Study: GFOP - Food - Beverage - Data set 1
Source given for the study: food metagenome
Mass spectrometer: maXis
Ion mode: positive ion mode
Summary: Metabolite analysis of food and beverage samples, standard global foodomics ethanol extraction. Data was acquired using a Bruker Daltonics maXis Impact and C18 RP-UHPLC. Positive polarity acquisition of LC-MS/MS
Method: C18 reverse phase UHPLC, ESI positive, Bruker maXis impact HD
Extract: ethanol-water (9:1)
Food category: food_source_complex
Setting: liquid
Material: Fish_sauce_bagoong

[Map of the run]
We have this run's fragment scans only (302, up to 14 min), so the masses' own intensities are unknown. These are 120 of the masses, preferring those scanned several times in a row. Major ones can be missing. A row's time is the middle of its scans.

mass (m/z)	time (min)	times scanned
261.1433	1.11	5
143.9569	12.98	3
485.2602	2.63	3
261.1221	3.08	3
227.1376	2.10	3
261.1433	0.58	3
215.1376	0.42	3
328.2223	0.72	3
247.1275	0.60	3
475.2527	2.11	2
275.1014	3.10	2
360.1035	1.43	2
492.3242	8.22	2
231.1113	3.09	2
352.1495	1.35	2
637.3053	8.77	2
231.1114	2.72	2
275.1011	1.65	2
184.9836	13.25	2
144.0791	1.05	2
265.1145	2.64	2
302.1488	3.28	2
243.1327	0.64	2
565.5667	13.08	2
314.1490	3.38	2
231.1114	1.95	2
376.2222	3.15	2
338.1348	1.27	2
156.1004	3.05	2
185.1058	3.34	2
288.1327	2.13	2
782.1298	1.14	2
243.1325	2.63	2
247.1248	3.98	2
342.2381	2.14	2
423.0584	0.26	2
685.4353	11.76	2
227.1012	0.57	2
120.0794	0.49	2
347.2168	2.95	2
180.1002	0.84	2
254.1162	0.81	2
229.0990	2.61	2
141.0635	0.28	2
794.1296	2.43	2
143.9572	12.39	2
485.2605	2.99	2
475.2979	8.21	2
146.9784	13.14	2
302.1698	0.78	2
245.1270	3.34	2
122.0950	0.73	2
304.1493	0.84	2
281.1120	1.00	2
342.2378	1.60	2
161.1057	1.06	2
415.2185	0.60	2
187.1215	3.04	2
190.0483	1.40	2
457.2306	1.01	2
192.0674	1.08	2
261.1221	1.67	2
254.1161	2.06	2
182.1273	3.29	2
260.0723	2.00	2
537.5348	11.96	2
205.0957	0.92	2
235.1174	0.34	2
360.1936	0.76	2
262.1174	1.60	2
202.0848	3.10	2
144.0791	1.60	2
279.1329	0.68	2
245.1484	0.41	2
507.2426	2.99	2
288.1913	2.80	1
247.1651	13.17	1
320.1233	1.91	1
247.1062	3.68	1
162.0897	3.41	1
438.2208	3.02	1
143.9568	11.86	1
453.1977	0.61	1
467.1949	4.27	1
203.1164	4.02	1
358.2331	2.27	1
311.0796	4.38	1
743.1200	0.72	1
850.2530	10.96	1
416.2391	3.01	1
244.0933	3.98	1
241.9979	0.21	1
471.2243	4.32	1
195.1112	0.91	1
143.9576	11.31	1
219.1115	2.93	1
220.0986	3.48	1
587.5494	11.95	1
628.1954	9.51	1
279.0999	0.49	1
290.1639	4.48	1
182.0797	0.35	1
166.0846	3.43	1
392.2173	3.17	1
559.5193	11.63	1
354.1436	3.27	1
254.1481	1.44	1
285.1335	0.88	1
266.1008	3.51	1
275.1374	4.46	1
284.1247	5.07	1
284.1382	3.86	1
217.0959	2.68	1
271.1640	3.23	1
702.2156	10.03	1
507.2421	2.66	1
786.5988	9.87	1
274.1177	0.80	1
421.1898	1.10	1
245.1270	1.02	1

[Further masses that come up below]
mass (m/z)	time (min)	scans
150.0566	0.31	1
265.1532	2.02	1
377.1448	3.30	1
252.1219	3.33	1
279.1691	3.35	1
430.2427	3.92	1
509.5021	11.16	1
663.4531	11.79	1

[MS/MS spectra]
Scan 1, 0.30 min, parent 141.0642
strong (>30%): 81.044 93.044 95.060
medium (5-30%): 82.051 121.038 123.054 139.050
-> Losses from the precursor: H2O to 123.054, CH2O2 to 95.060. Assigned ions: 123.054 C6H7N2O+, 95.060 C5H7N2+, 93.044 C5H5N2+, 81.044 C4H5N2+. Tentatively imidazole propionate, O=C(O)CCc1c[nH]cn1 (C6H8N2O2, [M+H]+). (p = 0.69). Likely class: Azoles.
Candidates for C6H8N2O2 [M+H]+, with the chance of each: 0.69 imidazole propionate, O=C(O)CCc1c[nH]cn1; 0.31 other

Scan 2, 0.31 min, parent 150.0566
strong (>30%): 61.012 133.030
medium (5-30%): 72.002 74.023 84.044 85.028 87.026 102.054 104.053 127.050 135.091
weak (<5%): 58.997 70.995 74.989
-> Losses from the precursor: NH3 to 133.030, CH4S to 102.054. Fragments: 133.030 C5H9O2S+, 87.026 C4H7S+. C5H11NO2S, seen as [M+H]+; assigned to Methionine, CSCCC(N)C(=O)O. (p = 0.95).
Candidates for C5H11NO2S [M+H]+, with the chance of each: 0.95 Methionine, CSCCC(N)C(=O)O; 0.05 other

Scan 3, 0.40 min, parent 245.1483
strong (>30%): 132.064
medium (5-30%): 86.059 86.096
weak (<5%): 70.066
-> Fragment formulas: 132.064 C5H10NO3+, 86.096 C5H12N+, 86.059 C4H8NO+, 70.066 C4H8N+. [M+H]+ of C11H20N2O4; a weak lead is CC(C)CC(N)C(=O)N1CC(O)CC1C(=O)O or something close to it. (p = 0.70)

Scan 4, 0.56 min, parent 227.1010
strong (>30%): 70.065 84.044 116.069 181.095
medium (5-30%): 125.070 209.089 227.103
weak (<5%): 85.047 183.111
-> C10H14N2O4, seen as [M+H]+. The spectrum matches PyroGlu-Pro, O=C1CCC(C(=O)N2CCCC2C(=O)O)N1 (MSI level 2). Belongs to Carboxylic acids and derivatives.

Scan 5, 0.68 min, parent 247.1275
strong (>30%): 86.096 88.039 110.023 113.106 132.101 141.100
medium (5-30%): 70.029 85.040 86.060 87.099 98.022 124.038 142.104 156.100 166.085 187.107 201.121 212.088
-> Formula C10H18N2O5, ion [M+H]+. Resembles aspartylleucine (CC(C)CC(NC(=O)C(N)CC(=O)O)C(=O)O) but not peak for peak; possibly an isomer.

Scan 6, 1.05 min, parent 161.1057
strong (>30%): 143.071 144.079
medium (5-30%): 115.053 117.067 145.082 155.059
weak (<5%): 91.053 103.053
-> Losses from the precursor: NH3 to 144.079. [M+H]+ of C10H12N2, probably Tryptamine, NCCc1c[nH]c2ccccc12. (p = 0.83). Likely class: Indoles and derivatives.
Candidates for C10H12N2 [M+H]+, with the chance of each: 0.83 Tryptamine, NCCc1c[nH]c2ccccc12; 0.17 other

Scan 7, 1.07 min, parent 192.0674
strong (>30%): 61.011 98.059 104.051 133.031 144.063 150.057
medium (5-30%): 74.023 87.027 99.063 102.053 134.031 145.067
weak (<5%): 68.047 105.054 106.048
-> Putatively N-acetyl-dl-methionine (C7H13NO3S, [M+H]+): OC(=O)C(CCSC)NC(C)=O Alternative with the same formula: CCCC(=O)NC(CS)C(=O)O. Belongs to Carboxylic acids and derivatives.

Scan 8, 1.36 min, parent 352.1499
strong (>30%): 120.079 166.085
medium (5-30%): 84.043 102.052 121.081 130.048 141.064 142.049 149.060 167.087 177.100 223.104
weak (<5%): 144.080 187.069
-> [M+H]+ of C16H21N3O6; a weak lead is Glu-Gly-Phe, NC(CCC(=O)O)C(=O)NCC(=O)NC(Cc1ccccc1)C(=O)O or something close to it. (p = 0.52).
Candidates for C16H21N3O6 [M+H]+, with the chance of each: 0.22 Glu-Gly-Phe, NC(CCC(=O)O)C(=O)NCC(=O)NC(Cc1ccccc1)C(=O)O; 0.06 NC(CCC(=O)NCC(=O)NC(Cc1ccccc1)C(=O)O)C(=O)O (in silico); 0.72 other

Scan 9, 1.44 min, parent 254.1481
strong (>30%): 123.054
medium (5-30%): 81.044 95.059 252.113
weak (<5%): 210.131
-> [M+H]+ of C12H19N3O3; a weak lead is 2-(hexanoylamino)-3-(1H-imidazol-5-yl)propanoic acid, CCCCCC(=O)NC(Cc1cnc[nH]1)C(=O)O or something close to it. This scan alone may not settle the call. (p = 0.64).
Candidates for C12H19N3O3 [M+H]+, with the chance of each: 0.24 2-(hexanoylamino)-3-(1H-imidazol-5-yl)propanoic acid, CCCCCC(=O)NC(Cc1cnc[nH]1)C(=O)O; 0.03 His-C6:0, CCCCCC(=O)NC(Cc1ncc[nH]1)C(=O)O; 0.73 other

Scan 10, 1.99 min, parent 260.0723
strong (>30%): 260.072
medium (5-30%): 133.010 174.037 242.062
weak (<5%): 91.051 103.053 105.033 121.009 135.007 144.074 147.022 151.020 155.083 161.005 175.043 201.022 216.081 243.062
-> Losses from the precursor: H2O to 242.062, CO2 to 216.081. Assigned ions: 242.062 C14H12NOS+, 174.037 C10H8NS+, 133.010 C8H5S+, 121.009 C7H5S+. Tentatively O=C(O)c1nc(CC2CC2)sc1-c1ccccc1 (C14H13NO2S, [M+H]+). (p = 0.57).
Candidates for C14H13NO2S [M+H]+, with the chance of each: 0.57 O=C(O)c1nc(CC2CC2)sc1-c1ccccc1; 0.08 O=C(O)c1sc(CC2CC2)nc1-c1ccccc1; 0.07 CC1CC1c1nc(-c2ccccc2)c(C(=O)O)s1; 0.28 other

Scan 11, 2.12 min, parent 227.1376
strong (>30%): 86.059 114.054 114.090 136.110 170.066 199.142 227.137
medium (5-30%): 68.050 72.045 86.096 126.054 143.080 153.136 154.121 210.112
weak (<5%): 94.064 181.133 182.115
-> Neutral losses: CO (carbon monoxide) to 199.142. Level 3: C11H18N2O3 | [M+H]+ | cyclo(L-Leu-L-4-Hyp) or isomer | CC(C)CC1NC(=O)C2CC(O)CN2C1=O

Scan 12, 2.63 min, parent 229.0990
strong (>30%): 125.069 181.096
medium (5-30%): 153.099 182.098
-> Losses from the precursor: CH4S to 181.096. [M+H]+ of C10H16N2O2S; a weak lead is cyclo(methionylpropyl), CSCCC1NC(=O)C2CCCN2C1=O or something close to it. (p = 0.60)

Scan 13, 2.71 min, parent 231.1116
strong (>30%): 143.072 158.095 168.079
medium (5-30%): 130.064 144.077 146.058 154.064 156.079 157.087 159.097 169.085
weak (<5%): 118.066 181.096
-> Assigned product ions: 168.079 C12H10N+, 158.095 C11H12N+, 154.064 C11H8N+, 130.064 C9H8N+. [M+H]+ of Tetrahydroharman-3-carboxylic acid (C13H14N2O2); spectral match. CC1NC(C(=O)O)Cc2c1[nH]c1ccccc21. (Alkaloids and derivatives / Harmala alkaloids)

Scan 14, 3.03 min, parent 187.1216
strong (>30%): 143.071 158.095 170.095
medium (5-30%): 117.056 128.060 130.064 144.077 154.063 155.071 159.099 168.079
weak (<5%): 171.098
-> Losses from the precursor: NH3 to 170.095. Tentatively Tetrahydroharman, CC1NCCc2c1[nH]c1ccccc21 (C12H14N2, [M+H]+). (p = 0.63).
Candidates for C12H14N2 [M+H]+, with the chance of each: 0.63 Tetrahydroharman, CC1NCCc2c1[nH]c1ccccc21; 0.06 1-methyl-2,3,4,5-tetrahydro-1H-pyrido[4,3-b]indole, CC1NCCc2[nH]c3ccccc3c21; 0.31 other

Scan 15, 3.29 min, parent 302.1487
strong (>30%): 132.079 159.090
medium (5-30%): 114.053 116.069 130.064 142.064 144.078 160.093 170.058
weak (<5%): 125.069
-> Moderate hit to trp-pro, NC(Cc1c[nH]c2ccccc12)C(=O)N1CCCC1C(=O)O; C16H19N3O3 as [M+H]+. The formula is firmer than the structure. (Organic acids and derivatives > Carboxylic acids and derivatives)

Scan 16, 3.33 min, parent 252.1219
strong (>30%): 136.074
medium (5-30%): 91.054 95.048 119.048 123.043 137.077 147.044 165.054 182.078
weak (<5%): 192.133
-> [M+H]+ of Tyr-C4:0 (C13H17NO4); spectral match. CCCC(=O)NC(Cc1ccc(O)cc1)C(=O)O

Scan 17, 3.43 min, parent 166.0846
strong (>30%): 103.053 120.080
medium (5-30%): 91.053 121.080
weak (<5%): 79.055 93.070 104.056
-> Losses: CH2O2 (formic acid (or H2O + CO)) to 120.080, C2H5NO2 (glycine) to 91.053. Diagnostic: 120.080 phenylalanine immonium, 91.053 benzyl/tropylium. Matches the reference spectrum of Phenylalanine. Formula C9H11NO2, ion [M+H]+, structure NC(Cc1ccccc1)C(=O)O. (Organic acids and derivatives / Carboxylic acids and derivatives)

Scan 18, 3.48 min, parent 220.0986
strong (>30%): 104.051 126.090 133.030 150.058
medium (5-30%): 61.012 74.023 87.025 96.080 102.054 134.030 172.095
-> C9H17NO3S, seen as [M+H]+. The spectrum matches Met-C4:0, CCCC(=O)NC(CCSC)C(=O)O (MSI level 2).

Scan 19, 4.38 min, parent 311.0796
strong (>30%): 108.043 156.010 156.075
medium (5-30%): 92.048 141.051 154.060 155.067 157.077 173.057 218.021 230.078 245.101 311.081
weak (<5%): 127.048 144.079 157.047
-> Assigned ions: 156.075 C6H10N3O2+, 108.043 C6H6NO+. [M+H]+ of C12H14N4O4S, probably Sulfadimethoxine, COc1cc(NS(=O)(=O)c2ccc(N)cc2)nc(OC)n1. (p = 0.78). Likely class: Benzene and substituted derivatives.
Candidates for C12H14N4O4S [M+H]+, with the chance of each: 0.78 Sulfadimethoxine, COc1cc(NS(=O)(=O)c2ccc(N)cc2)nc(OC)n1; 0.09 sulphamoprine, COc1cc(OC)nc(NS(=O)(=O)c2ccc(N)cc2)n1; 0.05 Sulfadoxine, COc1ncnc(NS(=O)(=O)c2ccc(N)cc2)c1OC; 0.08 other

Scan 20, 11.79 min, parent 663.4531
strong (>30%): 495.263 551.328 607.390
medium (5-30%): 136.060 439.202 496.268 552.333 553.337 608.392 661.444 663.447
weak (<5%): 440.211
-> Putatively Tris(2,4-di-tert-butylphenyl)phosphate (C42H63O4P, [M+H]+): CC(C)(C)c1ccc(OP(=O)(Oc2ccc(C(C)(C)C)cc2C(C)(C)C)Oc2ccc(C(C)(C)C)cc2C(C)(C)C)c(C(C)(C)C)c1 A positional isomer or stereoisomer could give the same spectrum.

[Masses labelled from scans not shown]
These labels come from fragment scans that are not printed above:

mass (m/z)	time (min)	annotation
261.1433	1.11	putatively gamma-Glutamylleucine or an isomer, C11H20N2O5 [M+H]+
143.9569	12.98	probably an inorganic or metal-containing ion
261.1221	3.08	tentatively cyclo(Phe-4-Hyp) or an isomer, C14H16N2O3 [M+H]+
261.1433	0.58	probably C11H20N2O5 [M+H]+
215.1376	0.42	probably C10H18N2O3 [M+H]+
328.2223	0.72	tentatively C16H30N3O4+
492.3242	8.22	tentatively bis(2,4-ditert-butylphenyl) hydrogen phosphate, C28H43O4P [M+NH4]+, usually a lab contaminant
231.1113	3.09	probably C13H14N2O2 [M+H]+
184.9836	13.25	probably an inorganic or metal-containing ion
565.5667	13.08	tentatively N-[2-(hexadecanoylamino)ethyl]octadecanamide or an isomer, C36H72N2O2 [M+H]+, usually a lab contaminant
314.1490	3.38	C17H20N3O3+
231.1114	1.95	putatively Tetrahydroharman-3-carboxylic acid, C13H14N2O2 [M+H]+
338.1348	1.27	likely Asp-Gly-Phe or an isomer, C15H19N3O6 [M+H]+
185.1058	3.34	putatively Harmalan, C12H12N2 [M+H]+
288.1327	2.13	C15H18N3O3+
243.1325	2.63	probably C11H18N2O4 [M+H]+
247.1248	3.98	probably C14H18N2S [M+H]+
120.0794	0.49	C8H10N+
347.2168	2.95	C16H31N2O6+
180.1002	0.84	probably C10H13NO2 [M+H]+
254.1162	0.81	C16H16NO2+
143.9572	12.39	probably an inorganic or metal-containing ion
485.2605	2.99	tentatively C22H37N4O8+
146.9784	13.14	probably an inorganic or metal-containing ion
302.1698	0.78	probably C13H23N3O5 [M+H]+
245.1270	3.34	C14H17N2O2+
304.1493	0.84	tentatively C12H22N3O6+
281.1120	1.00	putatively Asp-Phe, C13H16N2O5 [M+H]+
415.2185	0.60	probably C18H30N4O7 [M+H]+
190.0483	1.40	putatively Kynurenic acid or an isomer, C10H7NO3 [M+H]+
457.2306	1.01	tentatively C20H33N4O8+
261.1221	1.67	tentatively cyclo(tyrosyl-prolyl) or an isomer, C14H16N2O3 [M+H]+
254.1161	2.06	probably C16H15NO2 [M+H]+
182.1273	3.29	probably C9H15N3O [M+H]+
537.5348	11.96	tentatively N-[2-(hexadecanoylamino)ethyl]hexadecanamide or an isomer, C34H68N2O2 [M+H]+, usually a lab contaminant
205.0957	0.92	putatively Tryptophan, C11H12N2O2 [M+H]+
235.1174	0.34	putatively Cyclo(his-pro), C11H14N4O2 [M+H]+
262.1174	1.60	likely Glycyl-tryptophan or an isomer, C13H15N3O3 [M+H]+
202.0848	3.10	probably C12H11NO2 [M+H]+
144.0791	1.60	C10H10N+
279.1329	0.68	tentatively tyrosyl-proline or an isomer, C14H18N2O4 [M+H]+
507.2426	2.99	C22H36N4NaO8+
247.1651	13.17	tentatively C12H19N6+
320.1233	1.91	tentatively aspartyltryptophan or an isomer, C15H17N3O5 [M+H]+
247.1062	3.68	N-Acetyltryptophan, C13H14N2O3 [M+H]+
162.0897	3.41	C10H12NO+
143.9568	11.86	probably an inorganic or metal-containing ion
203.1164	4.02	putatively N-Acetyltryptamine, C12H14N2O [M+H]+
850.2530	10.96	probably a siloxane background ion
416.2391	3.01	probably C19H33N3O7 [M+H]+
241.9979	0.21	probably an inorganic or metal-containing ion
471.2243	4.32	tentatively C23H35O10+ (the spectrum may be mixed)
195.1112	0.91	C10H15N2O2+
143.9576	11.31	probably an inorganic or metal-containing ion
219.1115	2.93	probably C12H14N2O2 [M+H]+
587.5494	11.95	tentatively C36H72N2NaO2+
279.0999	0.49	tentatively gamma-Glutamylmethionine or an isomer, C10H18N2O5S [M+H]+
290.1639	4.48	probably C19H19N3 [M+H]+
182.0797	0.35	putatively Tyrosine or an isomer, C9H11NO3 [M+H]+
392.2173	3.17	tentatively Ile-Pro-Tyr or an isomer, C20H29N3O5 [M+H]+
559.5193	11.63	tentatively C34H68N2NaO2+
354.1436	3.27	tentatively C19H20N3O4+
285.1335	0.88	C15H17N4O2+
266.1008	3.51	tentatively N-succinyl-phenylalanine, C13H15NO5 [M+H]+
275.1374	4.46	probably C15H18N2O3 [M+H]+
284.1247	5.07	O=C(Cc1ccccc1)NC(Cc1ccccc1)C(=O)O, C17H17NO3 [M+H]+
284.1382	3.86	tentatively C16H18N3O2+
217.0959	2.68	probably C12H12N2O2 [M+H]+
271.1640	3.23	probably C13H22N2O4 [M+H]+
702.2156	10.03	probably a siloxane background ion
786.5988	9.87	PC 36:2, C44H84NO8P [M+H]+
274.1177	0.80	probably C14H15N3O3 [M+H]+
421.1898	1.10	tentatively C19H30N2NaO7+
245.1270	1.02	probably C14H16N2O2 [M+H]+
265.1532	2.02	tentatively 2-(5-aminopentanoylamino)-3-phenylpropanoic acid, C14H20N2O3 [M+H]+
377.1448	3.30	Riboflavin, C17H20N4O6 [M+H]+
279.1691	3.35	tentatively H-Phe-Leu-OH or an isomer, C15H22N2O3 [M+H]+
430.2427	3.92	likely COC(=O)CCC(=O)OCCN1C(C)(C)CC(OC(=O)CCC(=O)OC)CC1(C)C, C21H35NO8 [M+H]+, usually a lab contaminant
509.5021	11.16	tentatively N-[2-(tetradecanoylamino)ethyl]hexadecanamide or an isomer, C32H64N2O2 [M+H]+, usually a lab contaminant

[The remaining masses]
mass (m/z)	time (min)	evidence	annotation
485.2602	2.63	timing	probably [2M+H]+ of the molecule that gives 243.1325 (C11H18N2O4)
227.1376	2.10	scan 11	tentatively cyclo(L-Leu-L-4-Hyp) or an isomer, C11H18N2O3 [M+H]+
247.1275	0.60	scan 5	tentatively aspartylleucine or an isomer, C10H18N2O5 [M+H]+
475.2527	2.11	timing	probably [2M+Na]+ of the molecule that gives 227.1376 (tentatively cyclo(L-Leu-L-4-Hyp) or an isomer)
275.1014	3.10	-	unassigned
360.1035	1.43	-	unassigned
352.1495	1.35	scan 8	tentatively Glu-Gly-Phe or an isomer, C16H21N3O6 [M+H]+
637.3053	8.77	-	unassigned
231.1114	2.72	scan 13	putatively Tetrahydroharman-3-carboxylic acid, C13H14N2O2 [M+H]+
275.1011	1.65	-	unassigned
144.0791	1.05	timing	probably [M+H-NH3]+ of the molecule that gives 161.1057 (likely Tryptamine)
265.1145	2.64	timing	probably [M+Na]+ of the molecule that gives 243.1325 (C11H18N2O4)
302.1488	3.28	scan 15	tentatively trp-pro or an isomer, C16H19N3O3 [M+H]+
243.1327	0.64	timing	probably [M+H-H2O]+ of the molecule that gives 261.1433 (C11H20N2O5)
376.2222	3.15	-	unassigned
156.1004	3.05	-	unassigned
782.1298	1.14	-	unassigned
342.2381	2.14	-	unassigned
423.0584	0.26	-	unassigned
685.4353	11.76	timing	probably [M+Na]+ of the molecule that gives 663.4531 (putatively Tris(2,4-di-tert-butylphenyl)phosphate), usually a lab contaminant
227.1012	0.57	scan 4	putatively PyroGlu-Pro, C10H14N2O4 [M+H]+
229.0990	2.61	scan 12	tentatively cyclo(methionylpropyl) or an isomer, C10H16N2O2S [M+H]+
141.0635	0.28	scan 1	tentatively imidazole propionate, C6H8N2O2 [M+H]+
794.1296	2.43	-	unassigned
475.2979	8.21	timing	probably [M+H]+ of the molecule that gives 492.3242 (C28H43O4P), usually a lab contaminant
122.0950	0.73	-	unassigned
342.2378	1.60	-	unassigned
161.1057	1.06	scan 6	likely Tryptamine, C10H12N2 [M+H]+
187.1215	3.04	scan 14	tentatively Tetrahydroharman, C12H14N2 [M+H]+
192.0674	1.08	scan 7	putatively N-acetyl-dl-methionine or an isomer, C7H13NO3S [M+H]+
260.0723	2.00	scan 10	tentatively O=C(O)c1nc(CC2CC2)sc1-c1ccccc1, C14H13NO2S [M+H]+
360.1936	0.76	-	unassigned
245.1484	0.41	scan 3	tentatively CC(C)CC(N)C(=O)N1CC(O)CC1C(=O)O or an isomer, C11H20N2O4 [M+H]+
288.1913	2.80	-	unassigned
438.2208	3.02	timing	probably [M+Na]+ of the molecule that gives 416.2391 (C19H33N3O7)
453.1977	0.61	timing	probably [2M+H]+ of the molecule that gives 227.1012 (putatively PyroGlu-Pro)
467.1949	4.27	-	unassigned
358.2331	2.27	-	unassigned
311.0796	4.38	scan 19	likely Sulfadimethoxine, C12H14N4O4S [M+H]+, often an added standard
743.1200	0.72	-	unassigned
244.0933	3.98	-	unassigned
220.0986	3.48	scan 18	putatively Met-C4:0, C9H17NO3S [M+H]+
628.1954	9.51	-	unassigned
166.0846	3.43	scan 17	putatively Phenylalanine, C9H11NO2 [M+H]+
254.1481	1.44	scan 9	tentatively 2-(hexanoylamino)-3-(1H-imidazol-5-yl)propanoic acid or an isomer, C12H19N3O3 [M+H]+
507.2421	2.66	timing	probably [2M+Na]+ of the molecule that gives 243.1325 (C11H18N2O4)
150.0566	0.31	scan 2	Methionine, C5H11NO2S [M+H]+
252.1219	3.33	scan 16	putatively Tyr-C4:0, C13H17NO4 [M+H]+
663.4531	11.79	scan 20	putatively Tris(2,4-di-tert-butylphenyl)phosphate, C42H63O4P [M+H]+, usually a lab contaminant

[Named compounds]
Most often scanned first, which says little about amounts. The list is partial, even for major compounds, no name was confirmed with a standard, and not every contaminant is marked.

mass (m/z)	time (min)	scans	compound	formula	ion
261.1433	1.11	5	putatively gamma-Glutamylleucine or an isomer	C11H20N2O5	[M+H]+
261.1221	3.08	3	tentatively cyclo(Phe-4-Hyp) or an isomer	C14H16N2O3	[M+H]+
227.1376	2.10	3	tentatively cyclo(L-Leu-L-4-Hyp) or an isomer	C11H18N2O3	[M+H]+
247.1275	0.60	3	tentatively aspartylleucine or an isomer	C10H18N2O5	[M+H]+
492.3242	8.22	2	tentatively bis(2,4-ditert-butylphenyl) hydrogen phosphate, usually a lab contaminant	C28H43O4P	[M+NH4]+
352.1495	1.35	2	tentatively Glu-Gly-Phe or an isomer	C16H21N3O6	[M+H]+
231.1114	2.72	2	putatively Tetrahydroharman-3-carboxylic acid	C13H14N2O2	[M+H]+
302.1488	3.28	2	tentatively trp-pro or an isomer	C16H19N3O3	[M+H]+
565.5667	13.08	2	tentatively N-[2-(hexadecanoylamino)ethyl]octadecanamide or an isomer, usually a lab contaminant	C36H72N2O2	[M+H]+
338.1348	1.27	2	likely Asp-Gly-Phe or an isomer	C15H19N3O6	[M+H]+
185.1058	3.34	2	putatively Harmalan	C12H12N2	[M+H]+
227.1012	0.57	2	putatively PyroGlu-Pro	C10H14N2O4	[M+H]+
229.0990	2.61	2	tentatively cyclo(methionylpropyl) or an isomer	C10H16N2O2S	[M+H]+
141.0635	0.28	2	tentatively imidazole propionate	C6H8N2O2	[M+H]+
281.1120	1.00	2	putatively Asp-Phe	C13H16N2O5	[M+H]+
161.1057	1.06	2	likely Tryptamine	C10H12N2	[M+H]+
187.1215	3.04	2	tentatively Tetrahydroharman	C12H14N2	[M+H]+
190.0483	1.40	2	putatively Kynurenic acid or an isomer	C10H7NO3	[M+H]+
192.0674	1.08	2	putatively N-acetyl-dl-methionine or an isomer	C7H13NO3S	[M+H]+
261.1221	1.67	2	tentatively cyclo(tyrosyl-prolyl) or an isomer	C14H16N2O3	[M+H]+
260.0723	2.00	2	tentatively O=C(O)c1nc(CC2CC2)sc1-c1ccccc1	C14H13NO2S	[M+H]+
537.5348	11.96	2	tentatively N-[2-(hexadecanoylamino)ethyl]hexadecanamide or an isomer, usually a lab contaminant	C34H68N2O2	[M+H]+
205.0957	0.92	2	putatively Tryptophan	C11H12N2O2	[M+H]+
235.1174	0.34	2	putatively Cyclo(his-pro)	C11H14N4O2	[M+H]+
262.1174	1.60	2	likely Glycyl-tryptophan or an isomer	C13H15N3O3	[M+H]+
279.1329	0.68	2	tentatively tyrosyl-proline or an isomer	C14H18N2O4	[M+H]+
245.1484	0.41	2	tentatively CC(C)CC(N)C(=O)N1CC(O)CC1C(=O)O or an isomer	C11H20N2O4	[M+H]+
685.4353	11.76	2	putatively Tris(2,4-di-tert-butylphenyl)phosphate, usually a lab contaminant	C42H63O4P	probably [M+Na]+
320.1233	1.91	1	tentatively aspartyltryptophan or an isomer	C15H17N3O5	[M+H]+
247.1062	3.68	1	N-Acetyltryptophan	C13H14N2O3	[M+H]+
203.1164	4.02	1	putatively N-Acetyltryptamine	C12H14N2O	[M+H]+
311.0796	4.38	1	likely Sulfadimethoxine, often an added standard	C12H14N4O4S	[M+H]+
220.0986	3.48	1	putatively Met-C4:0	C9H17NO3S	[M+H]+
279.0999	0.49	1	tentatively gamma-Glutamylmethionine or an isomer	C10H18N2O5S	[M+H]+
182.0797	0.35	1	putatively Tyrosine or an isomer	C9H11NO3	[M+H]+
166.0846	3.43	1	putatively Phenylalanine	C9H11NO2	[M+H]+
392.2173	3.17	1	tentatively Ile-Pro-Tyr or an isomer	C20H29N3O5	[M+H]+
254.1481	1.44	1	tentatively 2-(hexanoylamino)-3-(1H-imidazol-5-yl)propanoic acid or an isomer	C12H19N3O3	[M+H]+
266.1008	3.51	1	tentatively N-succinyl-phenylalanine	C13H15NO5	[M+H]+
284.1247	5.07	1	O=C(Cc1ccccc1)NC(Cc1ccccc1)C(=O)O	C17H17NO3	[M+H]+
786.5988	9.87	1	PC 36:2	C44H84NO8P	[M+H]+
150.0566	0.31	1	Methionine	C5H11NO2S	[M+H]+
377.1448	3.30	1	Riboflavin	C17H20N4O6	[M+H]+
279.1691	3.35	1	tentatively H-Phe-Leu-OH or an isomer	C15H22N2O3	[M+H]+
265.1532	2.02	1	tentatively 2-(5-aminopentanoylamino)-3-phenylpropanoic acid	C14H20N2O3	[M+H]+
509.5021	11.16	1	tentatively N-[2-(tetradecanoylamino)ethyl]hexadecanamide or an isomer, usually a lab contaminant	C32H64N2O2	[M+H]+
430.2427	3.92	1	likely COC(=O)CCC(=O)OCCN1C(C)(C)CC(OC(=O)CCC(=O)OC)CC1(C)C, usually a lab contaminant	C21H35NO8	[M+H]+
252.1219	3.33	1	putatively Tyr-C4:0	C13H17NO4	[M+H]+